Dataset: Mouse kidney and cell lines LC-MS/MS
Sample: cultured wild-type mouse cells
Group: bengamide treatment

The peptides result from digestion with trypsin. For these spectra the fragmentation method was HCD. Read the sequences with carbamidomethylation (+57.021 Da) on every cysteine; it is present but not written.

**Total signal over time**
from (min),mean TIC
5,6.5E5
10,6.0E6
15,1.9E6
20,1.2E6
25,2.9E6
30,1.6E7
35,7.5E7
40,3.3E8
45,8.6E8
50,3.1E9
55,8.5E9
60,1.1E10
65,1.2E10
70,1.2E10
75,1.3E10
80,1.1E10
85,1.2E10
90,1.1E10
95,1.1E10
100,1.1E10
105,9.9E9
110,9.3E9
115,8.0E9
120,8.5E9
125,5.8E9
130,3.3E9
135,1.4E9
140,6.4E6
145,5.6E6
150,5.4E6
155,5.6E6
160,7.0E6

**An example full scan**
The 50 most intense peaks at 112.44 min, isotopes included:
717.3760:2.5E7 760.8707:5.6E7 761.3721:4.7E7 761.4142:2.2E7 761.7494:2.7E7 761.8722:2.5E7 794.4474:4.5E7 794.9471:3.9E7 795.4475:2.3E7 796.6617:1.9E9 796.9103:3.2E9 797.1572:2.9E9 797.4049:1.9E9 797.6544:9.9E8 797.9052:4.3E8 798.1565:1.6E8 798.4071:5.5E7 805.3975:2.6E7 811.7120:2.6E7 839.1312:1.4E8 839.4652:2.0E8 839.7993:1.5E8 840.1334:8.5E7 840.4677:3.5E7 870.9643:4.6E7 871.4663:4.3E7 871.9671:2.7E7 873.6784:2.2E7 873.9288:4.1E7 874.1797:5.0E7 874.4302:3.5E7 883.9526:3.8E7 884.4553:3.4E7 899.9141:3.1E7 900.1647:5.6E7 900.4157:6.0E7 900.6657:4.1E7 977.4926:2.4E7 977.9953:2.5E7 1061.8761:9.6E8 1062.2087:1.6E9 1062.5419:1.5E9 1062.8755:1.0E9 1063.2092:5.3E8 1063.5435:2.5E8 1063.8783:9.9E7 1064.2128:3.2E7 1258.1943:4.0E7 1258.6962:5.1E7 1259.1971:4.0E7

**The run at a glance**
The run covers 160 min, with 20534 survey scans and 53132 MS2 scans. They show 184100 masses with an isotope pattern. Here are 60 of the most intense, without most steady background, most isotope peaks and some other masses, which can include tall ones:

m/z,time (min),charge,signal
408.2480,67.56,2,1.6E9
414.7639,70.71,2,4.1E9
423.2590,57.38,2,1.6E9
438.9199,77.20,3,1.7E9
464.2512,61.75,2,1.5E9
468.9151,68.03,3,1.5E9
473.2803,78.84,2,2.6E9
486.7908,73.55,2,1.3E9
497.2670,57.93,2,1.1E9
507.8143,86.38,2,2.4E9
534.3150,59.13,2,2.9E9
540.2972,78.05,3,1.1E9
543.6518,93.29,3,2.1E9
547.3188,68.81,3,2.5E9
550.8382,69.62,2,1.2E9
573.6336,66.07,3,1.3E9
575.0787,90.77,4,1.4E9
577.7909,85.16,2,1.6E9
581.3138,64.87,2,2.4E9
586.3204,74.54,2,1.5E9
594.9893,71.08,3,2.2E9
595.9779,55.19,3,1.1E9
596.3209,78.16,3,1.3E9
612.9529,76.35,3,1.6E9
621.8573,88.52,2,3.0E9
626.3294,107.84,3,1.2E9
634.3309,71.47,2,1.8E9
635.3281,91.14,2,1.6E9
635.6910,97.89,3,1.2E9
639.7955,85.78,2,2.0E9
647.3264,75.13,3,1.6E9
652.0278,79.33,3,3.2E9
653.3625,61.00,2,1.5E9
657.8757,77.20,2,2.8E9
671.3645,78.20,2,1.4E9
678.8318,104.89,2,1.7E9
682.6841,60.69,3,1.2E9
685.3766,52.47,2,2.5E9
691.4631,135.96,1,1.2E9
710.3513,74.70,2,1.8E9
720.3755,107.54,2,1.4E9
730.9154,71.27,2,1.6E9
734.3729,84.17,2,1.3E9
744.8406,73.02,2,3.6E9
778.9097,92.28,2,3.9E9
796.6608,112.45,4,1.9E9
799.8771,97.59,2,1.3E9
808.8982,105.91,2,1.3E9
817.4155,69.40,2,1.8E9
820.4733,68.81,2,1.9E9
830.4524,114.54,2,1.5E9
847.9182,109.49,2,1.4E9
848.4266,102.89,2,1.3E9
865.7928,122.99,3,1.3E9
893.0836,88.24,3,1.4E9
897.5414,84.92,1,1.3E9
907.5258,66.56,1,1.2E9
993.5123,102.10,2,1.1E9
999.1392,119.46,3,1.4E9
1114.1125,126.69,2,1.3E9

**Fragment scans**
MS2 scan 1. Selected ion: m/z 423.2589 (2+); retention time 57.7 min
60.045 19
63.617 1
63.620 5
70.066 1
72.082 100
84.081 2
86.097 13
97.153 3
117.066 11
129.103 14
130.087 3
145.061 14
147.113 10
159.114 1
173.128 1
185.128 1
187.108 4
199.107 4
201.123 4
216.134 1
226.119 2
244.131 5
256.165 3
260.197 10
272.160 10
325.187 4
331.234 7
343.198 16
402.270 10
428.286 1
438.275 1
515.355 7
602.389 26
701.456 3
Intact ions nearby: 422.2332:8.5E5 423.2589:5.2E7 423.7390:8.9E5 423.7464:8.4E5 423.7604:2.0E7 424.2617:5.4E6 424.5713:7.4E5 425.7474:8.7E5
Proposed peptide: SGVSLAALK
Probability correct: 99%
Other candidates: none close
Fragment matches:
60.045 19 a1
63.617 1 unassigned
63.620 5 unassigned
70.066 1 unassigned
72.082 100 imm(V)
84.081 2 imm(K-17)
86.097 13 imm(L/I)
97.153 3 unassigned
117.066 11 a2
129.103 14 y1-18
130.087 3 y1-17
145.061 14 b2
147.113 10 y1
159.114 1 int. VS-28
173.128 1 int. SL-28
185.128 1 int. LA
187.108 4 int. VS
199.107 4 unassigned
201.123 4 int. SL
216.134 1 a3
226.119 2 b3-18
244.131 5 b3
256.165 3 int. LAA
260.197 10 y2
272.160 10 int. SLA
325.187 4 unassigned
331.234 7 y3
343.198 16 int. SLAA
402.270 10 y4
428.286 1 unassigned
438.275 1 unassigned
515.355 7 y5
602.389 26 y6
701.456 3 y7

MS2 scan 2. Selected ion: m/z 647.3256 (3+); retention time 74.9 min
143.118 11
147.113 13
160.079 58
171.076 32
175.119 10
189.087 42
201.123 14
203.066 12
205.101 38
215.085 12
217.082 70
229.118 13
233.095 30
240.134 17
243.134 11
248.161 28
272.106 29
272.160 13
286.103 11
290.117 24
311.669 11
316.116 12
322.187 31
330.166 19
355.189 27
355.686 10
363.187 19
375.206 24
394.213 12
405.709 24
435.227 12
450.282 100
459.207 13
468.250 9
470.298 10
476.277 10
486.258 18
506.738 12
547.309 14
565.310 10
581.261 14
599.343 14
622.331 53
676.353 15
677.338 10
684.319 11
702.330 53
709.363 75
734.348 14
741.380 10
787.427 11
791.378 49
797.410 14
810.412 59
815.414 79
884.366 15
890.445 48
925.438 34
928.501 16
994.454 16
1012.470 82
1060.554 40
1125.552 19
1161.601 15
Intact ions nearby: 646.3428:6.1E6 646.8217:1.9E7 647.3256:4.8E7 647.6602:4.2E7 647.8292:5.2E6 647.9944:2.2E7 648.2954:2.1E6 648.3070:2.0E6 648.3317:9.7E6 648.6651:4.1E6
Proposed peptide: TDLEKDIISDTSGDFRK
Probability correct: 99%
Other candidates: none close
Fragment matches:
143.118 11 unassigned
147.113 13 y1
160.079 58 unassigned
171.076 32 unassigned
175.119 10 unassigned
189.087 42 a2
201.123 14 int. IS
203.066 12 int. SD
205.101 38 unassigned
215.085 12 unassigned
217.082 70 b2
229.118 13 int. DL
233.095 30 unassigned
240.134 17 unassigned
243.134 11 int. LE
248.161 28 unassigned
272.106 29 unassigned
272.160 13 unassigned
286.103 11 unassigned
290.117 24 unassigned
311.669 11 y5^2
316.116 12 unassigned
322.187 31 unassigned
330.166 19 b3
355.189 27 y6^2
355.686 10 unassigned
363.187 19 unassigned
375.206 24 unassigned
394.213 12 unassigned
405.709 24 y7^2
435.227 12 unassigned
450.282 100 y3
459.207 13 b4
468.250 9 unassigned
470.298 10 int. KDII
476.277 10 unassigned
486.258 18 int. DLEK
506.738 12 y9^2
547.309 14 unassigned
565.310 10 y4
581.261 14 unassigned
599.343 14 unassigned
622.331 53 y5
676.353 15 unassigned
677.338 10 y12^2
684.319 11 b6-18
702.330 53 b6
709.363 75 y6
734.348 14 unassigned
741.380 10 y13^2
787.427 11 unassigned
791.378 49 unassigned
797.410 14 b7-18
810.412 59 y7
815.414 79 b7
884.366 15 unassigned
890.445 48 unassigned
925.438 34 y8
928.501 16 b8
994.454 16 y9-18
1012.470 82 y9
1060.554 40 unassigned
1125.552 19 y10
1161.601 15 unassigned

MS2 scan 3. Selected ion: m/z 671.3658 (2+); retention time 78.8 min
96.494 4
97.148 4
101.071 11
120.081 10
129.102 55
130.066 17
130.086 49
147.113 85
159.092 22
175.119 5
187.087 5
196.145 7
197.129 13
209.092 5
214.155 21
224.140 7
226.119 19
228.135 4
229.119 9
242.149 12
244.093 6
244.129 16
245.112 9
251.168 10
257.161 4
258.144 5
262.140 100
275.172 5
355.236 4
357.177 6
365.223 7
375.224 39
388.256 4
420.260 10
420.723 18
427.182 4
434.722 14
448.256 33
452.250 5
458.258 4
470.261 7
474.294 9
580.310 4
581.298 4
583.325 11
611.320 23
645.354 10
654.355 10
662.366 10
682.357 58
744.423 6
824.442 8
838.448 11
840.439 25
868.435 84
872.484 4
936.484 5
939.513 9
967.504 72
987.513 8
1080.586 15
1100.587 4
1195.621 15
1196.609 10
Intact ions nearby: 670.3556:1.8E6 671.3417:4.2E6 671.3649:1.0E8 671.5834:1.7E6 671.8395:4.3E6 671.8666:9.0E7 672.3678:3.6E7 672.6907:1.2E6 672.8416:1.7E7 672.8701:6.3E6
Proposed peptide: GSFK(me2)YAWVLDK
Probability correct: 85%
Other candidates: none close
Fragment matches:
96.494 4 unassigned
97.148 4 unassigned
101.071 11 unassigned
120.081 10 imm(F)
129.102 55 y1-18
130.066 17 unassigned
130.086 49 y1-17
147.113 85 y1
159.092 22 imm(W)
175.119 5 unassigned
187.087 5 unassigned
196.145 7 unassigned
197.129 13 unassigned
209.092 5 unassigned
214.155 21 unassigned
224.140 7 unassigned
226.119 19 unassigned
228.135 4 unassigned
229.119 9 int. LD
242.149 12 unassigned
244.093 6 unassigned
244.129 16 y2-18
245.112 9 y2-17
251.168 10 unassigned
257.161 4 unassigned
258.144 5 unassigned
262.140 100 y2
275.172 5 unassigned
355.236 4 unassigned
357.177 6 unassigned
365.223 7 unassigned
375.224 39 y3
388.256 4 unassigned
420.260 10 a4
420.723 18 unassigned
427.182 4 unassigned
434.722 14 b7^2
448.256 33 b4
452.250 5 unassigned
458.258 4 unassigned
470.261 7 unassigned
474.294 9 y4
580.310 4 unassigned
581.298 4 unassigned
583.325 11 a5
611.320 23 b5
645.354 10 unassigned
654.355 10 unassigned
662.366 10 unassigned
682.357 58 b6
744.423 6 unassigned
824.442 8 unassigned
838.448 11 unassigned
840.439 25 a7
868.435 84 b7
872.484 4 unassigned
936.484 5 unassigned
939.513 9 a8
967.504 72 b8
987.513 8 unassigned
1080.586 15 b9
1100.587 4 unassigned
1195.621 15 b10
1196.609 10 unassigned

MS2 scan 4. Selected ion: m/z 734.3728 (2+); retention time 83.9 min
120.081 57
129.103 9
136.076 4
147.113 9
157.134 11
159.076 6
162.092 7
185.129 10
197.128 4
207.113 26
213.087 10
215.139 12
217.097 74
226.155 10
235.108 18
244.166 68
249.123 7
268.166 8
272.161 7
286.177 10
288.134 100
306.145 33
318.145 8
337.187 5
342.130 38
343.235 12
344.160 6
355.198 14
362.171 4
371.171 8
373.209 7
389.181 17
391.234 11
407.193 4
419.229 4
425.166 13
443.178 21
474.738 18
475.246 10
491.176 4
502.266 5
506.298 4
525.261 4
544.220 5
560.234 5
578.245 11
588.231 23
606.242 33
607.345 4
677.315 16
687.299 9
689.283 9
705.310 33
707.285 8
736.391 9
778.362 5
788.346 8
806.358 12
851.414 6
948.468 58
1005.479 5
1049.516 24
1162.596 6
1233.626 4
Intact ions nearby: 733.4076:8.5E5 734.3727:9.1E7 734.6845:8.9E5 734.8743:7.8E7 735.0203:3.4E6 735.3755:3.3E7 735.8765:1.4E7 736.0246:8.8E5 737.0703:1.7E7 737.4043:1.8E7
Proposed peptide: FSALTPDETYVPK
Probability correct: 99%
Other candidates: none close
Fragment matches:
120.081 57 imm(F)
129.103 9 y1-18
136.076 4 imm(Y)
147.113 9 y1
157.134 11 int. AL-28
159.076 6 int. SA
162.092 7 unassigned
185.129 10 int. AL
197.128 4 int. VP
207.113 26 a2
213.087 10 int. PD
215.139 12 int. LT
217.097 74 b2-18
226.155 10 y2-18
235.108 18 b2
244.166 68 y2
249.123 7 unassigned
268.166 8 int. ALT-18
272.161 7 int. SAL
286.177 10 int. ALT
288.134 100 b3-18
306.145 33 b3
318.145 8 unassigned
337.187 5 unassigned
342.130 38 int. PDE
343.235 12 y3
344.160 6 unassigned
355.198 14 unassigned
362.171 4 unassigned
371.171 8 unassigned
373.209 7 int. SALT
389.181 17 unassigned
391.234 11 a4
407.193 4 unassigned
419.229 4 b4
425.166 13 unassigned
443.178 21 int. TPDE
474.738 18 y8^2
475.246 10 unassigned
491.176 4 unassigned
502.266 5 b5-18
506.298 4 y4
525.261 4 y9^2
544.220 5 unassigned
560.234 5 unassigned
578.245 11 unassigned
588.231 23 unassigned
606.242 33 int. PDETY
607.345 4 y5
677.315 16 unassigned
687.299 9 unassigned
689.283 9 unassigned
705.310 33 int. PDETYV
707.285 8 unassigned
736.391 9 y6
778.362 5 unassigned
788.346 8 unassigned
806.358 12 unassigned
851.414 6 y7
948.468 58 y8
1005.479 5 unassigned
1049.516 24 y9
1162.596 6 y10
1233.626 4 y11

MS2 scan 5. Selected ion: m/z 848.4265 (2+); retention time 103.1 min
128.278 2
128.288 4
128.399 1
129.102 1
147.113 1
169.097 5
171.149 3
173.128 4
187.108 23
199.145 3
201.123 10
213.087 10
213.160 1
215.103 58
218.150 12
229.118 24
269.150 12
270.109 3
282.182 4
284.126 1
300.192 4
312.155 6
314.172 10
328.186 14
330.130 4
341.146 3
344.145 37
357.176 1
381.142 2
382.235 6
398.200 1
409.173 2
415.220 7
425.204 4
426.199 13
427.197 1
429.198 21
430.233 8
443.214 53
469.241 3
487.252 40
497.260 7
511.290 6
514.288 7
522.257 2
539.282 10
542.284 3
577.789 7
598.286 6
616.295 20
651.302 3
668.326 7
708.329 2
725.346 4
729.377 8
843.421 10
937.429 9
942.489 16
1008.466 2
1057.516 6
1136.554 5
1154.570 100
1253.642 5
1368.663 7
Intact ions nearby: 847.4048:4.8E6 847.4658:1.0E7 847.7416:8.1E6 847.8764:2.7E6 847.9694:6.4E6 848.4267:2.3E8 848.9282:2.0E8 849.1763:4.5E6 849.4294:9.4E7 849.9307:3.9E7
Proposed peptide: VDIDVPDVNIEGPDAK
Probability correct: 95%
Other candidates: none close
Fragment matches:
128.278 2 unassigned
128.288 4 unassigned
128.399 1 unassigned
129.102 1 y1-18
147.113 1 y1
169.097 5 unassigned
171.149 3 unassigned
173.128 4 unassigned
187.108 23 a2
199.145 3 unassigned
201.123 10 y2-17
213.087 10 int. PD
213.160 1 unassigned
215.103 58 b2
218.150 12 y2
229.118 24 int. DI
269.150 12 unassigned
270.109 3 int. GPD
282.182 4 unassigned
284.126 1 int. EGP
300.192 4 a3
312.155 6 int. DVP
314.172 10 unassigned
328.186 14 b3
330.130 4 unassigned
341.146 3 int. GPDA
344.145 37 int. DID
357.176 1 int. NIE
381.142 2 unassigned
382.235 6 unassigned
398.200 1 unassigned
409.173 2 unassigned
415.220 7 a4
425.204 4 b4-18
426.199 13 int. PDVN
427.197 1 unassigned
429.198 21 unassigned
430.233 8 y4
443.214 53 b4
469.241 3 y5-18
487.252 40 y5
497.260 7 unassigned
511.290 6 unassigned
514.288 7 a5
522.257 2 unassigned
539.282 10 int. PDVNI
542.284 3 b5
577.789 7 y11^2
598.286 6 y6-18
616.295 20 y6
651.302 3 unassigned
668.326 7 int. PDVNIE
708.329 2 unassigned
725.346 4 unassigned
729.377 8 y7
843.421 10 y8
937.429 9 unassigned
942.489 16 y9
1008.466 2 unassigned
1057.516 6 y10
1136.554 5 y11-18
1154.570 100 y11
1253.642 5 y12
1368.663 7 y13

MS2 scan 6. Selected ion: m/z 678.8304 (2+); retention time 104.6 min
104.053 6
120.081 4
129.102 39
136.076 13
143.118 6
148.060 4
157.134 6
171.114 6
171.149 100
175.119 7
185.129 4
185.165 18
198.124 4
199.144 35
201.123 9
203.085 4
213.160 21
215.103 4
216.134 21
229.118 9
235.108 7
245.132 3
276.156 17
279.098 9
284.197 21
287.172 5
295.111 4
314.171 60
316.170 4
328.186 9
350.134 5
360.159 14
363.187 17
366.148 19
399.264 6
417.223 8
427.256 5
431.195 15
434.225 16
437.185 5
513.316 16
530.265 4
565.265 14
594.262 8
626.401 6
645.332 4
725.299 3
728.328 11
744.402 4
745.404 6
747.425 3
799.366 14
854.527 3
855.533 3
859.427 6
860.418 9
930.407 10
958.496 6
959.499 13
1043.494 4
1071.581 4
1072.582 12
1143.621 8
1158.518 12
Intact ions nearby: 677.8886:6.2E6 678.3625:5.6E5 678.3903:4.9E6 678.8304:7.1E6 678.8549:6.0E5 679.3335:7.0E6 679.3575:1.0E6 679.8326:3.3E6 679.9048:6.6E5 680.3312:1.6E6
Proposed peptide: VVDLMAYMASKE
Probability correct: 99%
Other candidates: none close
Fragment matches:
104.053 6 imm(M)
120.081 4 unassigned
129.102 39 unassigned
136.076 13 imm(Y)
143.118 6 unassigned
148.060 4 y1
157.134 6 unassigned
171.114 6 unassigned
171.149 100 a2
175.119 7 unassigned
185.129 4 unassigned
185.165 18 unassigned
198.124 4 int. SK-18
199.144 35 b2
201.123 9 int. DL-28
203.085 4 int. MA
213.160 21 unassigned
215.103 4 int. VD
216.134 21 int. SK
229.118 9 int. DL
235.108 7 int. AY
245.132 3 int. LM
276.156 17 y2
279.098 9 unassigned
284.197 21 unassigned
287.172 5 int. ASK
295.111 4 int. YM
314.171 60 b3
316.170 4 int. LMA
328.186 9 int. VDL
350.134 5 unassigned
360.159 14 int. DLM
363.187 17 y3
366.148 19 int. MAY
399.264 6 unassigned
417.223 8 unassigned
427.256 5 b4
431.195 15 int. DLMA
434.225 16 y4
437.185 5 int. AYMA
513.316 16 unassigned
530.265 4 unassigned
565.265 14 y5
594.262 8 unassigned
626.401 6 unassigned
645.332 4 unassigned
725.299 3 unassigned
728.328 11 y6
744.402 4 unassigned
745.404 6 unassigned
747.425 3 unassigned
799.366 14 y7
854.527 3 unassigned
855.533 3 unassigned
859.427 6 unassigned
860.418 9 unassigned
930.407 10 y8
958.496 6 unassigned
959.499 13 unassigned
1043.494 4 y9
1071.581 4 unassigned
1072.582 12 unassigned
1143.621 8 unassigned
1158.518 12 y10
Likely co-fragmented peptide: LVAIVDVIDQNR [z=2] - y1 175.12, b2 213.16, b3 284.20, y3 417.22, y5 645.33, y6 744.40, y7 859.43, y8 958.50, y9 1071.58

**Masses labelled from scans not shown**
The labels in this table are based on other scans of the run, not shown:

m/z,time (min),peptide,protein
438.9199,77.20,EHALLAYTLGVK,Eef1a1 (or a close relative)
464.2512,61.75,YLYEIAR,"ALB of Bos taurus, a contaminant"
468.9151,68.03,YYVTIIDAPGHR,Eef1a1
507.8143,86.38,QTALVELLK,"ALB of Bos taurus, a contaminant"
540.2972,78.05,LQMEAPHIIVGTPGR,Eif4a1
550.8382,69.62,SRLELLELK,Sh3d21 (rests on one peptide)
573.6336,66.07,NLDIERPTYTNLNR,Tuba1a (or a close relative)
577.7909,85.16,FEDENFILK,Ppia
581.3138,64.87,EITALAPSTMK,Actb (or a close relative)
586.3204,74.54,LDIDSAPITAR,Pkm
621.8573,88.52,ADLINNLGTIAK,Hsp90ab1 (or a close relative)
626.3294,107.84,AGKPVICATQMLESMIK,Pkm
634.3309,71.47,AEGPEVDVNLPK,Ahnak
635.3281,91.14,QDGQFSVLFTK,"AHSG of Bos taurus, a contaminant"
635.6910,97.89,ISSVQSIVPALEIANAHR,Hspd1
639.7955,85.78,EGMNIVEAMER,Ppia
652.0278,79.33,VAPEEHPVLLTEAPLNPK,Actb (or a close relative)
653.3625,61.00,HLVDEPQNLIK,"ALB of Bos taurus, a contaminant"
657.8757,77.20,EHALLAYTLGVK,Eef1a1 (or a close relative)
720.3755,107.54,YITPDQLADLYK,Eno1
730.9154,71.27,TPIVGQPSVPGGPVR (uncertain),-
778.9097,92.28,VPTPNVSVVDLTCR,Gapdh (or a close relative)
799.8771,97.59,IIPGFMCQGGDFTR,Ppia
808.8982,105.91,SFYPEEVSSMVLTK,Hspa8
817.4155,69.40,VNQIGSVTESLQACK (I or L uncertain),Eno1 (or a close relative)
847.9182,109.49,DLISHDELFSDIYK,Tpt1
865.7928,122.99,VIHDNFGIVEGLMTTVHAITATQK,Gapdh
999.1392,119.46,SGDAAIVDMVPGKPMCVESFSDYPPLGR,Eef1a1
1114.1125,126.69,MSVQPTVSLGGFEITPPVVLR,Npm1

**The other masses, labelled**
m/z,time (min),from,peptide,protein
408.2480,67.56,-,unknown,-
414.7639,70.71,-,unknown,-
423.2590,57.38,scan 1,SGVSLAALK,H1-1 (or a close relative)
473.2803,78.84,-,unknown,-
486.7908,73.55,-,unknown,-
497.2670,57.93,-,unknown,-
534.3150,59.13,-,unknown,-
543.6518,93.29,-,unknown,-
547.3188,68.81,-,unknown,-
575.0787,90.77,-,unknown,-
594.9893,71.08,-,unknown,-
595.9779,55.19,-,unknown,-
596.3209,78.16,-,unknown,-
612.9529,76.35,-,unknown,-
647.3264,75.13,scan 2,TDLEKDIISDTSGDFRK,Anxa2
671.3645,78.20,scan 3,GSFK(me2)YAWVLDK,Eef1a1 (or a close relative)
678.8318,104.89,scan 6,VVDLMAYMASKE,Gapdh
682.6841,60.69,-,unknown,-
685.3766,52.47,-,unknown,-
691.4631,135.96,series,"likely an ethoxylated polymer, one of a series 44.026 Da apart in neutral mass",-
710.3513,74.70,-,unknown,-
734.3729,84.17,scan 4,FSALTPDETYVPK,"ALB of Bos taurus, a contaminant"
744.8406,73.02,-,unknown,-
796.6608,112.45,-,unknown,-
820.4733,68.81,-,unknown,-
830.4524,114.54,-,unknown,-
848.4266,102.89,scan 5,VDIDVPDVNIEGPDAK,Ahnak
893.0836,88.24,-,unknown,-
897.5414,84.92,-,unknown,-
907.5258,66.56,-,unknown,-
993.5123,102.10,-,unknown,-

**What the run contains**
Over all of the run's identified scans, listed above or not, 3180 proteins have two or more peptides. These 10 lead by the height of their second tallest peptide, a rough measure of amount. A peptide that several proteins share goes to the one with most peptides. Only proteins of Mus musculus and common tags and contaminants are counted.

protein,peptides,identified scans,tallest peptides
"Elongation factor 1-alpha 1 (Eef1a1, P10126)",32,139,4.6E9 3.8E9 1.7E9
"Actin, cytoplasmic 1 (Actb, P60710)",25,124,3.3E9 3.2E9 2.4E9
"Albumin (ALB, P02769, Bos taurus), a common contaminant",39,118,3.2E9 2.4E9 2.0E9
"Heat shock protein HSP 90-beta (Hsp90ab1, P11499)",36,123,3.0E9 2.3E9 1.8E9
"Heat shock cognate 71 kDa protein (Hspa8, P63017)",27,111,2.5E9 2.0E9 1.6E9
"Glyceraldehyde-3-phosphate dehydrogenase (Gapdh, P16858)",22,123,3.9E9 1.7E9 1.4E9
"Peptidyl-prolyl cis-trans isomerase A (Ppia, P17742)",13,67,2.0E9 1.6E9 1.3E9
"Pyruvate kinase PKM (Pkm, P52480)",31,99,2.1E9 1.5E9 1.2E9
"Alpha-enolase (Eno1, P17182)",20,82,1.8E9 1.4E9 1.1E9
"AHNAK nucleoprotein (Ahnak, E9Q616)",146,194,1.8E9 1.3E9 9.1E8

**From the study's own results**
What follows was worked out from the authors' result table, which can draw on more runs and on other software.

Title: Bengamide treatment versus untreated wild-type cultured mouse cells

Bengamides are marine natural products that inhibit methionine aminopeptidases. These enzymes, METAP1 (a zinc enzyme) and METAP2, remove the initiator methionine from newly made proteins. Wild-type cultured mouse cells treated with bengamide (labelled Beng50) were compared with untreated cells. The study places METAP1 as a client of the zinc metallochaperone ZNG1.

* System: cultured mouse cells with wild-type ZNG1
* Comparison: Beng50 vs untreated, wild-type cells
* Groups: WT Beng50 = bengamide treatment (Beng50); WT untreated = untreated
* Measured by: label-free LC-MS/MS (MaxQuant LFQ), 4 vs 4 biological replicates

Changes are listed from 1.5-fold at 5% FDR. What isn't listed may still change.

Of 3624 proteins compared, 212 were higher and 152 lower in “WT Beng50” than in “WT untreated”.

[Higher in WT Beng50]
Gene name	Protein id	Protein name	Fold	q
Sec23a	Q01405	Protein transport protein Sec23A	13×	0.0004
Cobll1	Q3UMF0	Cordon-bleu protein-like 1	8.2×	0.005
Pc	Q05920	Pyruvate carboxylase, mitochondrial	5.1×	0.004
Eea1	Q8BL66	Early endosome antigen 1	4.9×	0.0005
Golgb1	E9PVZ8	Golgin B1	4.5×	0.01
Aqp1	Q02013	Aquaporin-1	3.4×	0.008
Actr8	Q8R2S9	Actin-related protein 8	3.3×	0.05
Mt1	P02802	Metallothionein-1	3.1×	0.02
Gbf1	Q6DFZ1	Golgi-specific brefeldin A-resistance guanine nucleotide exchange factor 1	3×	0.003
Ephx1	Q9D379	Epoxide hydrolase 1	3×	0.03
Tmem109	Q3UBX0	Voltage-gated monoatomic cation channel TMEM109	2.9×	0.0008
Mon2	Q80TL7	Protein MON2 homolog	2.8×	0.01
Mecr	Q9DCS3	Enoyl-[acyl-carrier-protein] reductase, mitochondrial	2.8×	0.02
Ndufs4	Q9CXZ1	NADH dehydrogenase [ubiquinone] iron-sulfur protein 4, mitochondrial	2.7×	0.009
Lxn	P70202	Latexin	2.7×	0.0003
Golga3	P55937	Golgin subfamily A member 3	2.7×	0.04
Tom1l2	Q5SRX1	TOM1-like protein 2	2.5×	0.02
Camk1	Q91YS8	Calcium/calmodulin-dependent protein kinase type 1	2.5×	0.002
Galnt3	P70419	Polypeptide N-acetylgalactosaminyltransferase 3	2.4×	0.01
Prp4k	Q61136	Serine/threonine-protein kinase PRP4 homolog	2.4×	0.004
Rpl7l1	Q9D8M4	Large ribosomal subunit protein uL30-like 1	2.4×	0.002
Akr1b8	P45377	Aldose reductase-related protein 2	2.3×	0.02
Cdipt	Q8VDP6	CDP-diacylglycerol--inositol 3-phosphatidyltransferase	2.3×	0.005
Gmds	Q8K0C9	GDP-mannose 4,6 dehydratase	2.3×	0.0008
Q91V76	Q91V76	Ester hydrolase C11orf54 homolog	2.3×	0.0005
Hmgcl	P38060	Hydroxymethylglutaryl-CoA lyase, mitochondrial	2.2×	0.003
Atp6v0c	P63082	V-type proton ATPase 16 kDa proteolipid subunit c	2.2×	0.003
Ca2	P00920	Carbonic anhydrase 2	2.2×	0.002
Cfap36	Q8C6E0	Cilia- and flagella-associated protein 36	2.2×	0.008
Ikbkg	O88522	NF-kappa-B essential modulator	2.2×	0.004
Gatd3	Q9D172	Glutamine amidotransferase-like class 1 domain-containing protein 3, mitochondrial	2.2×	0.002
Dcxr	Q91X52	L-xylulose reductase	2.2×	0.01
Tor2a	Q8R1J9	Torsin-2A	2.2×	0.02
Sdf2l1	Q9ESP1	Stromal cell-derived factor 2-like protein 1	2.2×	0.01
Slco2a1	Q9EPT5	Solute carrier organic anion transporter family member 2A1	2.1×	0.0006
Prune1	Q8BIW1	Exopolyphosphatase PRUNE1	2.1×	0.02
Stim1	P70302	Stromal interaction molecule 1	2.1×	0.01
Metap2	O08663	Methionine aminopeptidase 2	2.1×	2e-05
Gvin1	Q80SU7	Interferon-induced very large GTPase 1	2.1×	0.002
Ccndbp1	Q3TVC7	Cyclin-D1-binding protein 1	2.1×	0.005
Plgrkt	Q9D3P8	Plasminogen receptor (KT)	2.1×	0.0008
Etfdh	Q921G7	Electron transfer flavoprotein-ubiquinone oxidoreductase, mitochondrial	2.1×	0.03
Wasf2	Q8BH43	Actin-binding protein WASF2	2×	0.002
Cpt2	P52825	Carnitine O-palmitoyltransferase 2, mitochondrial	2×	0.0006
Gopc	Q8BH60	Golgi-associated PDZ and coiled-coil motif-containing protein	2×	0.005
Hspa4l	P48722	Heat shock 70 kDa protein 4L	2×	0.0005
Memo1	Q91VH6	Protein MEMO1	2×	0.002
Trappc8	A0A286YCX6	Trafficking protein particle complex 8	2×	0.02
Wdr26	Q8C6G8	WD repeat-containing protein 26	2×	0.02
Hook1	Q8BIL5	Protein Hook homolog 1	2×	0.004
Abcd3	P55096	ATP-binding cassette sub-family D member 3	2×	0.0008
Atp6v0a1	Q9Z1G4	V-type proton ATPase 116 kDa subunit a 1	2×	0.002
Supv3l1	Q80YD1	ATP-dependent RNA helicase SUPV3L1, mitochondrial	2×	0.02
Maoa	Q64133	Amine oxidase [flavin-containing] A	2×	0.002
Gtf3c4	Q8BMQ2	General transcription factor 3C polypeptide 4	2×	0.02
Rigi	Q6Q899	Antiviral innate immune response receptor RIG-I	1.9×	0.03
Prkcd	P28867	Protein kinase C delta type	1.9×	0.03
Arl3	Q9WUL7	ADP-ribosylation factor-like protein 3	1.9×	0.0002
Gpatch11	Q3UFS4	G patch domain-containing protein 11	1.9×	0.001
Il1rn	P25085	Interleukin-1 receptor antagonist protein	1.9×	0.001
Osbp	Q3B7Z2	Oxysterol-binding protein 1	1.9×	0.0004
Eci2	Q9WUR2	Enoyl-CoA delta isomerase 2	1.9×	0.005
Rsu1	Q01730	Ras suppressor protein 1	1.9×	0.005
Krt18	P05784	Keratin, type I cytoskeletal 18	1.9×	7e-05
Gstm5	P48774	Glutathione S-transferase Mu 5	1.9×	0.0008
Vcpip1	Q8CDG3	Deubiquitinating protein VCPIP1	1.9×	0.01
Lnpep	Q8C129	Leucyl-cystinyl aminopeptidase	1.8×	0.004
Tbcel	Q8C5W3	Tubulin-specific chaperone cofactor E-like protein	1.8×	0.03
Exoc3	Q6KAR6	Exocyst complex component 3	1.8×	0.002
Lamb3	Q61087	Laminin subunit beta-3	1.8×	0.002
Akr1b1	P45376	Aldo-keto reductase family 1 member B1	1.8×	0.0003
Luc7l	Q9CYI4	Putative RNA-binding protein Luc7-like 1	1.8×	0.01
Hagh	Q99KB8	Hydroxyacylglutathione hydrolase, mitochondrial	1.8×	0.02
Ddt	O35215	D-dopachrome decarboxylase	1.8×	0.0005
Pgm2	Q7TSV4	Phosphopentomutase	1.8×	0.0009
Pdxdc1	Q99K01	Pyridoxal-dependent decarboxylase domain-containing protein 1	1.8×	0.0003
Patl1	Q3TC46	Protein PAT1 homolog 1	1.8×	0.007
Utrn	E9Q6R7	Utrophin	1.8×	0.0009
Tnfaip8	Q921Z5	Tumor necrosis factor alpha-induced protein 8	1.8×	0.02
Sh3bp4	Q921I6	SH3 domain-binding protein 4	1.8×	0.04
Rprd1b	Q9CSU0	Regulation of nuclear pre-mRNA domain-containing protein 1B	1.8×	0.006
Mpp1	P70290	55 kDa erythrocyte membrane protein	1.8×	0.0001
Lrba	Q9ESE1	Lipopolysaccharide-responsive and beige-like anchor protein	1.8×	0.003
Ube3c	Q80U95	Ubiquitin-protein ligase E3C	1.8×	0.008
Mtpn	P62774	Myotrophin	1.8×	0.003
Hsd17b4	P51660	Peroxisomal multifunctional enzyme type 2	1.8×	0.0001
Afap1l2	Q5DTU0	Actin filament-associated protein 1-like 2	1.8×	0.02
Mmut	P16332	Methylmalonyl-CoA mutase, mitochondrial	1.8×	0.002
Hadhb	Q99JY0	Trifunctional enzyme subunit beta, mitochondrial	1.8×	0.0005
Dsp	E9Q557	Desmoplakin	1.8×	0.001
Spag5	Q7TME2	Sperm-associated antigen 5	1.7×	0.04
Vps45	P97390	Vacuolar protein sorting-associated protein 45	1.7×	0.03
Ndufa13	Q9ERS2	NADH dehydrogenase [ubiquinone] 1 alpha subcomplex subunit 13	1.7×	0.003
Mroh1	E0CZ22	Maestro heat-like repeat-containing protein family member 1	1.7×	0.02
Arf4	P61750	ADP-ribosylation factor 4	1.7×	0.0007
Cstb	Q62426	Cystatin-B	1.7×	0.0005
Ndufb7	Q9CR61	NADH dehydrogenase [ubiquinone] 1 beta subcomplex subunit 7	1.7×	0.006
Pfkm	P47857	ATP-dependent 6-phosphofructokinase, muscle type	1.7×	0.02
Spag9	Q58A65	C-Jun-amino-terminal kinase-interacting protein 4	1.7×	0.01
Akr7a2	Q8CG76	Aflatoxin B1 aldehyde reductase member 2	1.7×	0.002
Brox	Q8K2Q7	BRO1 domain-containing protein BROX	1.7×	0.002
Cops7a	Q9CZ04	COP9 signalosome complex subunit 7a	1.7×	0.004
Pon2	Q62086	Serum paraoxonase/arylesterase 2	1.7×	0.05
Ap3m1	Q9JKC8	AP-3 complex subunit mu-1	1.7×	0.008
Vps37b	Q8R0J7	Vacuolar protein sorting-associated protein 37B	1.7×	0.03
Ckap4	Q8BMK4	Cytoskeleton-associated protein 4	1.7×	0.002
Aldh2	P47738	Aldehyde dehydrogenase, mitochondrial	1.7×	0.0005
Pld3	O35405	5'-3' exonuclease PLD3	1.7×	0.01
Abi1	Q8CBW3	Abl interactor 1	1.7×	0.02
Fech	P22315	Ferrochelatase, mitochondrial	1.7×	0.04
Aldh7a1	Q9DBF1	Alpha-aminoadipic semialdehyde dehydrogenase	1.7×	0.004
Nup43	P59235	Nucleoporin Nup43	1.7×	0.01
Acsf3	Q3URE1	Malonate--CoA ligase ACSF3, mitochondrial	1.7×	0.01
Ahnak2	A0A7N9VR94	AHNAK nucleoprotein 2	1.6×	0.001
Cops7b	Q8BV13	COP9 signalosome complex subunit 7b	1.6×	0.007
Myo6	Q64331	Unconventional myosin-VI	1.6×	0.002
Me1	P06801	NADP-dependent malic enzyme	1.6×	0.001
Bcar1	Q61140	Breast cancer anti-estrogen resistance protein 1	1.6×	0.003
Serpinh1	P19324	Serpin H1	1.6×	0.0004
Acy1	Q99JW2	Aminoacylase-1	1.6×	0.004
Brix1	Q9DCA5	Ribosome biogenesis protein BRX1 homolog	1.6×	0.003
Esrp1	Q3US41	Epithelial splicing regulatory protein 1	1.6×	0.002
Rida	P52760	2-iminobutanoate/2-iminopropanoate deaminase	1.6×	0.005
Eif2s3y	Q9Z0N2	Eukaryotic translation initiation factor 2 subunit 3, Y-linked	1.6×	0.005
Ascc3	E9PZJ8	Activating signal cointegrator 1 complex subunit 3	1.6×	0.004
Prrc1	Q3UPH1	Protein PRRC1	1.6×	0.03
Stx12	Q9ER00	Syntaxin-12	1.6×	0.002
Prmt7	Q922X9	Protein arginine N-methyltransferase 7	1.6×	0.05
Actn4	P57780	Alpha-actinin-4	1.6×	0.002
Rab34	Q64008	Ras-related protein Rab-34	1.6×	0.04
Dhx29	Q6PGC1	ATP-dependent RNA helicase DHX29	1.6×	0.01
Acsl1	P41216	Long-chain-fatty-acid--CoA ligase 1	1.6×	0.02
Washc5	Q8C2E7	WASH complex subunit 5	1.6×	0.02
Mms19	Q9D071	MMS19 nucleotide excision repair protein homolog	1.6×	0.01
Utp6	Q8VCY6	U3 small nucleolar RNA-associated protein 6 homolog	1.6×	0.02
Ebna1bp2	Q9D903	Probable rRNA-processing protein EBP2	1.6×	0.003
Degs1	O09005	Sphingolipid delta(4)-desaturase DES1	1.6×	0.004
Nhlrc2	Q8BZW8	NHL repeat-containing protein 2	1.6×	0.02
Uba5	Q8VE47	Ubiquitin-like modifier-activating enzyme 5	1.6×	0.003
Ptk2	P34152	Focal adhesion kinase 1	1.6×	0.03
Cav1	P49817	Caveolin-1	1.6×	0.02
Ap3d1	O54774	AP-3 complex subunit delta-1	1.6×	0.01
Pdhx	Q8BKZ9	Pyruvate dehydrogenase protein X component, mitochondrial	1.6×	0.003
Uap1l1	Q3TW96	UDP-N-acetylhexosamine pyrophosphorylase-like protein 1	1.6×	0.0006
Alcam	Q61490	CD166 antigen	1.6×	0.05
Smarcc2	Q6PDG5	SWI/SNF complex subunit SMARCC2	1.6×	0.05
Sars2	Q9JJL8	Serine--tRNA ligase, mitochondrial	1.5×	0.03
Dusp3	Q9D7X3	Dual specificity protein phosphatase 3	1.5×	0.03
Parva	Q9EPC1	Alpha-parvin	1.5×	0.003
Cox5a	P12787	Cytochrome c oxidase subunit 5A, mitochondrial	1.5×	0.01
Sec22b	O08547	Vesicle-trafficking protein SEC22b	1.5×	0.002
Nob1	Q8BW10	RNA-binding protein NOB1	1.5×	0.02
Sel1l	Q9Z2G6	Protein sel-1 homolog 1	1.5×	0.01
Nol10	Q5RJG1	Nucleolar protein 10	1.5×	0.007
Epb41l1	Q9Z2H5	Band 4.1-like protein 1	1.5×	0.003
Emc7	Q9EP72	Endoplasmic reticulum membrane protein complex subunit 7	1.5×	0.001
H4c1	P62806	Histone H4	1.5×	0.005
C3	P01027	Complement C3	1.5×	0.05
Eif2d	Q61211	Eukaryotic translation initiation factor 2D	1.5×	0.04
LRWD1	Q8BUI3	Leucine-rich repeat and WD repeat-containing protein 1	1.5×	0.02
Suclg2	Q9Z2I8	Succinate--CoA ligase [GDP-forming] subunit beta, mitochondrial	1.5×	0.002
Cryab	P23927	Alpha-crystallin B chain	1.5×	0.0003
Pdcl3	Q8BVF2	Phosducin-like protein 3	1.5×	0.002
Uchl1	Q9R0P9	Ubiquitin carboxyl-terminal hydrolase isozyme L1	1.5×	0.001
Suclg1	Q9WUM5	Succinate--CoA ligase [ADP/GDP-forming] subunit alpha, mitochondrial	1.5×	0.002
Ppfia1	B2RXW8	Ppfia1 protein	1.5×	0.05
Heatr5b	Q8C547	HEAT repeat-containing protein 5B	1.5×	0.03
Mtco1	P00397	Cytochrome c oxidase subunit 1	1.5×	0.02
Prkra	Q9WTX2	Interferon-inducible double-stranded RNA-dependent protein kinase activator A	1.5×	0.006
Galk2	Q68FH4	N-acetylgalactosamine kinase	1.5×	0.05
Arl1	P61211	ADP-ribosylation factor-like protein 1	1.5×	0.005
Cd81	P35762	CD81 antigen	1.5×	0.05
Acbd3	Q8BMP6	Golgi resident protein GCP60	1.5×	0.01

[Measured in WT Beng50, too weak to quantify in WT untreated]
Gene	Protein id	Protein name	Replicates detected
Prkar2b	P31324	cAMP-dependent protein kinase type II-beta regulatory subunit	4/4
Lcn2	P11672	Neutrophil gelatinase-associated lipocalin	4/4
Acp2	P24638	Lysosomal acid phosphatase	4/4
Tpp1	O89023	Tripeptidyl-peptidase 1	4/4
Mtnd1	P03888	NADH-ubiquinone oxidoreductase chain 1	4/4
Ckmt1	P30275	Creatine kinase U-type, mitochondrial	4/4
Ass1	P16460	Argininosuccinate synthase	4/4
Cds2	Q99L43	Phosphatidate cytidylyltransferase 2	4/4
Odr4	Q4PJX1	Protein odr-4 homolog	4/4
Kifbp	Q6ZPU9	KIF-binding protein	4/4
Ddx50	Q99MJ9	ATP-dependent RNA helicase DDX50	4/4
Mtfr1l	Q9CWE0	Mitochondrial fission regulator 1-like	4/4
Decr2	Q9WV68	Peroxisomal 2,4-dienoyl-CoA reductase [(3E)-enoyl-CoA-producing]	4/4
Enpp5	Q9EQG7	Ectonucleotide pyrophosphatase/phosphodiesterase family member 5	4/4
Hsdl2	Q2TPA8	Hydroxysteroid dehydrogenase-like protein 2	4/4
Zbtb8os	Q505B7	Protein archease	4/4
Fahd2a	Q3TC72	Oxaloacetate tautomerase Fahd2a, mitochondrial	4/4
Fah	P35505	Fumarylacetoacetase	4/4
Eml3	Q8VC03	Echinoderm microtubule-associated protein-like 3	4/4
Tpst2	O88856	Protein-tyrosine sulfotransferase 2	4/4
Scaf4	Q7TSH6	SR-related and CTD-associated factor 4	4/4
Col18a1	P39061	Collagen alpha-1(XVIII) chain	4/4
Mtmr10	Q7TPM9	Myotubularin-related protein 10	4/4
Tor1a	Q9ER39	Torsin-1A	4/4
Brat1	Q8C3R1	Integrator complex assembly factor BRAT1	4/4
Ogfod1	Q3U0K8	Prolyl 3-hydroxylase OGFOD1	4/4
St14	P56677	Suppressor of tumorigenicity 14 protein homolog	4/4
Cbl	P22682	E3 ubiquitin-protein ligase CBL	4/4
Polr2k	Q63871	DNA-directed RNA polymerases I, II, and III subunit RPABC4	4/4
Usp16	Q99LG0	Ubiquitin carboxyl-terminal hydrolase 16	4/4
Cgnl1	Q6AW69	Cingulin-like protein 1	4/4
Fhip2a	Q8CDM8	FHF complex subunit HOOK interacting protein 2A	4/4
Igfbp7	Q61581	Insulin-like growth factor-binding protein 7	4/4
Espl1	P60330	Separin	4/4
Usp8	Q80U87	Ubiquitin carboxyl-terminal hydrolase 8	4/4
Hemk2	Q6SKR2	Methyltransferase HEMK2	4/4
Acad11	Q80XL6	Acyl-CoA dehydrogenase family member 11	4/4
Fuca1	Q99LJ1	Tissue alpha-L-fucosidase	4/4
Tfb1m	Q8JZM0	Dimethyladenosine transferase 1, mitochondrial	4/4

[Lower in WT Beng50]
Gene	Accession	Description	Fold	q
Selenbp1/Selenbp2	P17563	Methanethiol oxidase	7×	0.0001
Rpl22l1	Q9D7S7	Ribosomal protein eL22-like 1	3.9×	0.02
Myl12b/Myl9	Q3THE2	Myosin regulatory light chain 12B	3.7×	0.002
Slc16a3	P57787	Monocarboxylate transporter 4	3.2×	0.0007
Cd9	P40240	CD9 antigen	3×	0.0001
Acsl4	Q9QUJ7	Long-chain-fatty-acid--CoA ligase 4	2.9×	0.0001
Edf1	Q9JMG1	Endothelial differentiation-related factor 1	2.8×	0.006
Hmgcs1	Q8JZK9	Hydroxymethylglutaryl-CoA synthase, cytoplasmic	2.7×	8e-06
Adh7	Q64437	All-trans-retinol dehydrogenase [NAD(+)] ADH7	2.7×	0.0002
Fdft1	P53798	Squalene synthase	2.6×	0.0003
Spp1	P10923	Osteopontin	2.5×	0.0003
Idi1	P58044	Isopentenyl-diphosphate Delta-isomerase 1	2.5×	2e-05
Fads2	Q9Z0R9	Acyl-CoA 6-desaturase	2.4×	0.0003
Dhcr24	Q8VCH6	Delta(24)-sterol reductase	2.4×	0.003
Lsm8	Q6ZWM4	U6 snRNA-associated Sm-like protein LSm8	2.3×	0.002
Cyp51a1	Q8K0C4	Lanosterol 14-alpha demethylase	2.3×	9e-05
Sh3bgrl	Q9JJU8	Adapter Sh3bgrl	2.3×	0.02
Scd2/Scd3	P13011	Stearoyl-CoA desaturase 2	2.2×	0.0003
Fam177a1	Q8BR63	Protein FAM177A1	2.2×	0.05
Znf428	Q8C1M2	Zinc finger protein 428	2.2×	0.02
Ubl7	Q91W67	Ubiquitin-like protein 7	2.1×	0.005
Ptgr1	Q91YR9	Prostaglandin reductase 1	2.1×	0.0005
Hsd17b7	O88736	3-keto-steroid reductase/17-beta-hydroxysteroid dehydrogenase 7	2.1×	0.002
Gsta3	P30115	Glutathione S-transferase A3	2.1×	0.002
Cobl	Q5NBX1	Protein cordon-bleu	2×	0.02
Zwint	Q9CQU5	Outer kinetochore KNL1 complex subunit ZWINT	2×	0.003
Fdps	Q920E5	Farnesyl pyrophosphate synthase	2×	0.0003
Bzw2	Q91VK1	eIF5-mimic protein 1	2×	0.02
Guk1	Q64520	Guanylate kinase	2×	0.003
Btf3l4	Q9CQH7	Transcription factor BTF3 homolog 4	2×	0.001
Prodh	Q9WU79	Proline dehydrogenase 1, mitochondrial	2×	0.05
Lss	Q8BLN5	Lanosterol synthase	1.9×	0.0001
Pclaf	Q9CQX4	PCNA-associated factor	1.9×	0.04
Ifitm3	Q9CQW9	Interferon-induced transmembrane protein 3	1.9×	0.0003
Sh2d4a	Q9D7V1	SH2 domain-containing protein 4A	1.9×	0.02
Sqle	P52019	Squalene monooxygenase	1.9×	0.003
Psmg2	Q9EST4	Proteasome assembly chaperone 2	1.9×	0.01
Rrm1	P07742	Ribonucleoside-diphosphate reductase large subunit	1.9×	0.0009
Gsta1/Gsta2	P13745	Glutathione S-transferase A1	1.9×	0.0008
C1qbp	O35658	Complement component 1 Q subcomponent-binding protein, mitochondrial	1.9×	0.0002
Ube2g1	P62254	Ubiquitin-conjugating enzyme E2 G1	1.9×	0.005
Pmvk	Q9D1G2	Phosphomevalonate kinase	1.8×	0.0001
Pfkp	Q9WUA3	ATP-dependent 6-phosphofructokinase, platelet type	1.8×	0.005
Bsg	P18572	Basigin	1.8×	0.0005
Txn	P10639	Thioredoxin	1.8×	0.002
Pea15	Q62048	Astrocytic phosphoprotein PEA-15	1.8×	0.05
Ntmt1	Q8R2U4	N-terminal Xaa-Pro-Lys N-methyltransferase 1	1.8×	0.006
Snrpe	P62305	Small nuclear ribonucleoprotein E	1.8×	0.002
Msmo1	Q9CRA4	Methylsterol monooxygenase 1	1.8×	0.0005
Nsdhl	Q9R1J0	Sterol-4-alpha-carboxylate 3-dehydrogenase, decarboxylating	1.8×	0.002
Cbx1	P83917	Chromobox protein homolog 1	1.8×	0.001
Rps21	Q9CQR2	Small ribosomal subunit protein eS21	1.8×	0.0005
Chordc1	Q9D1P4	Cysteine and histidine-rich domain-containing protein 1	1.8×	0.0002
Rps15	P62843	Small ribosomal subunit protein uS19	1.8×	0.02
Misp	Q9D279	Mitotic interactor and substrate of PLK1	1.8×	0.001
Btf3	Q64152	Transcription factor BTF3	1.8×	0.0002
Pcnp	Q6P8I4	PEST proteolytic signal-containing nuclear protein	1.8×	0.02
Pelo	Q80X73	Protein pelota homolog	1.8×	0.01
Pctp	P53808	Phosphatidylcholine transfer protein	1.7×	0.005
H1-5	P43276	Histone H1.5	1.7×	0.0009
Wfdc2	Q9DAU7	WAP four-disulfide core domain protein 2	1.7×	0.03
Mgst3	Q9CPU4	Glutathione S-transferase 3, mitochondrial	1.7×	0.03
Gtf2e1	Q9D0D5	General transcription factor IIE subunit 1	1.7×	0.002
Cdh1	P09803	Cadherin-1	1.7×	0.001
Hmgb1	P63158	High mobility group protein B1	1.7×	0.04
Rab32	Q9CZE3	Ras-related protein Rab-32	1.7×	0.01
Fkbp1a	P26883	Peptidyl-prolyl cis-trans isomerase FKBP1A	1.7×	0.008
Fabp5	Q05816	Fatty acid-binding protein 5	1.7×	0.0005
Npm1	Q61937	Nucleophosmin	1.7×	0.004
Rbpms	Q9WVB0	RNA-binding protein with multiple splicing	1.7×	0.01
Rps24	P62849	Small ribosomal subunit protein eS24	1.7×	0.0006
Dhcr7	O88455	7-dehydrocholesterol reductase	1.7×	0.007
Ifit3	Q64345	Interferon-induced protein with tetratricopeptide repeats 3	1.7×	0.003
Yap1	P46938	Transcriptional coactivator YAP1	1.7×	0.04
Map6	Q7TSJ2	Microtubule-associated protein 6	1.7×	0.004
Napa	Q9DB05	Alpha-soluble NSF attachment protein	1.7×	0.0003
Rpl37a	P61514	Large ribosomal subunit protein eL43	1.7×	0.02
Sec61a1	P61620	Protein transport protein Sec61 subunit alpha isoform 1	1.7×	0.003
Rplp1	P47955	Large ribosomal subunit protein P1	1.7×	0.0008
Gmpr	Q9DCZ1	GMP reductase 1	1.7×	0.04
Bag2	Q91YN9	BAG family molecular chaperone regulator 2	1.7×	0.001
Fosl2	P47930	Fos-related antigen 2	1.7×	0.02
Ssr1	Q9CY50	Translocon-associated protein subunit alpha	1.7×	0.0006
Serpinb9b	Q9DAV6	R86	1.7×	0.001
Cat	P24270	Catalase	1.6×	0.006
Aar2	Q9D2V5	Protein AAR2 homolog	1.6×	0.005
Rpl9	P51410	Large ribosomal subunit protein uL6	1.6×	0.0004
Zyx	Q62523	Zyxin	1.6×	0.002
Ddx39a	Q8VDW0	ATP-dependent RNA helicase DDX39A	1.6×	0.002
Nit2	Q9JHW2	Omega-amidase NIT2	1.6×	0.001
Emc6	Q9CQW0	ER membrane protein complex subunit 6	1.6×	0.05
Tpm4	Q6IRU2	Tropomyosin alpha-4 chain	1.6×	0.0008
Eif1ax	Q8BMJ3	Eukaryotic translation initiation factor 1A, X-chromosomal	1.6×	0.005
Fam162a	Q9D6U8	Protein FAM162A	1.6×	0.03
Bcam	Q9R069	Basal cell adhesion molecule	1.6×	0.001
Hmox1	P14901	Heme oxygenase 1	1.6×	0.01
Erh	P84089	Enhancer of rudimentary homolog	1.6×	0.005
Mcm3	P25206	DNA replication licensing factor MCM3	1.6×	0.0005
Apex1	P28352	DNA repair nuclease/redox regulator APEX1	1.6×	0.002
Pgd	Q9DCD0	6-phosphogluconate dehydrogenase, decarboxylating	1.6×	0.0003
Eno1	P17182	Alpha-enolase	1.6×	0.0004
Pls1	Q3V0K9	Plastin-1	1.6×	0.0001
Enah	Q03173	Protein enabled homolog	1.6×	0.002
Slc2a1	P17809	Solute carrier family 2, facilitated glucose transporter member 1	1.6×	0.006
Abcc4	E9Q236	ATP-binding cassette sub-family C member 4	1.6×	0.0003
Hm13	Q9D8V0	Signal peptide peptidase	1.6×	0.003
Mpdu1	Q9R0Q9	Mannose-P-dolichol utilization defect 1 protein	1.6×	0.04
Pfn1	P62962	Profilin-1	1.6×	0.03
Cfl1	P18760	Cofilin-1	1.6×	0.002
Ldlr	P35951	Low-density lipoprotein receptor	1.6×	0.003
Actb	P60710	Actin, cytoplasmic 1	1.6×	0.004
Ppp1r14b	Q62084	Protein phosphatase 1 regulatory subunit 14B	1.6×	0.02
Bcat1	P24288	Branched-chain-amino-acid aminotransferase, cytosolic	1.6×	0.001
Dhrs13	Q5SS80	Dehydrogenase/reductase SDR family member 13	1.6×	0.03
Dnajc5	P60904	DnaJ homolog subfamily C member 5	1.6×	0.05
Rpsa	P14206	Small ribosomal subunit protein uS2	1.5×	0.0005
Nipsnap3b	Q9CQE1	Protein NipSnap homolog 3B	1.5×	0.03
Sfn	O70456	14-3-3 protein sigma	1.5×	0.02
Pafah1b2	Q61206	Platelet-activating factor acetylhydrolase IB subunit alpha2	1.5×	0.006
Nudcd3	Q8R1N4	NudC domain-containing protein 3	1.5×	0.005
Rnaseh2b	Q80ZV0	Ribonuclease H2 subunit B	1.5×	0.03
Chchd2	Q9D1L0	Coiled-coil-helix-coiled-coil-helix domain-containing protein 2	1.5×	0.04
Rps17	P63276	Small ribosomal subunit protein eS17	1.5×	0.0005
Ppid	Q9CR16	Peptidyl-prolyl cis-trans isomerase D	1.5×	0.0004
L1cam	P11627	Neural cell adhesion molecule L1	1.5×	0.004
Adrm1	Q9JKV1	Proteasomal ubiquitin receptor ADRM1	1.5×	0.02
Timm44	O35857	Mitochondrial import inner membrane translocase subunit TIM44	1.5×	0.001
Hirip3	Q8BLH7	HIRA-interacting protein 3	1.5×	0.05
Sdad1	Q80UZ2	Protein SDA1 homolog	1.5×	0.02
Sdcbp	O08992	Syntenin-1	1.5×	0.006
Tubb2b	Q9CWF2	Tubulin beta-2B chain	1.5×	0.001
Tmprss4	Q8VCA5	Transmembrane protease serine 4	1.5×	0.02
Rrp1b	Q91YK2	Ribosomal RNA processing protein 1 homolog B	1.5×	0.05
Hmgb3	O54879	High mobility group protein B3	1.5×	0.005
Anp32e	P97822	Acidic leucine-rich nuclear phosphoprotein 32 family member E	1.5×	0.007
Rpl32	P62911	Large ribosomal subunit protein eL32	1.5×	0.003

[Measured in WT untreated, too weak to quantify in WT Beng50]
Gene	Protein id	Name	Replicates detected
Elovl5	Q8BHI7	Very long chain fatty acid elongase 5	4/4
Timm13	P62075	Mitochondrial import inner membrane translocase subunit Tim13	4/4
Kri1	Q8VDQ9	Protein KRI1 homolog	4/4
Creb1	Q01147	Cyclic AMP-responsive element-binding protein 1	4/4
Polr2i	P60898	DNA-directed RNA polymerase II subunit RPB9	4/4
Mrpl58	Q8R035	Large ribosomal subunit protein mL62	4/4
Lage3	Q9CR70	EKC/KEOPS complex subunit Lage3	4/4
Kct2	Q8K201	Keratinocyte-associated transmembrane protein 2	4/4
Pisd	Q8BSF4	Phosphatidylserine decarboxylase proenzyme, mitochondrial	4/4
Smad3	Q8BUN5	Mothers against decapentaplegic homolog 3	4/4
Rlim	Q9WTV7	E3 ubiquitin-protein ligase RLIM	4/4
Cstf2t	Q8C7E9	Cleavage stimulation factor subunit 2 tau variant	4/4
Smc5	Q8CG46	Structural maintenance of chromosomes protein 5	4/4
Mid1ip1	Q9CQ20	Mid1-interacting protein 1	4/4
Ell	O08856	RNA polymerase II elongation factor ELL	4/4
Clp1	Q99LI9	Polyribonucleotide 5'-hydroxyl-kinase Clp1	4/4

Bengamide lowers many enzymes of cholesterol synthesis, including Hmgcs1, Idi1, Fdps, Fdft1, Cyp51a1, Hsd17b7 and Dhcr24, together with the desaturases Fads2 and Scd2. Several Golgi and vesicle-trafficking proteins rise, among them Sec23a, Golgb1, Gbf1, Golga3 and Mon2. Metallothionein-1 is also up about threefold.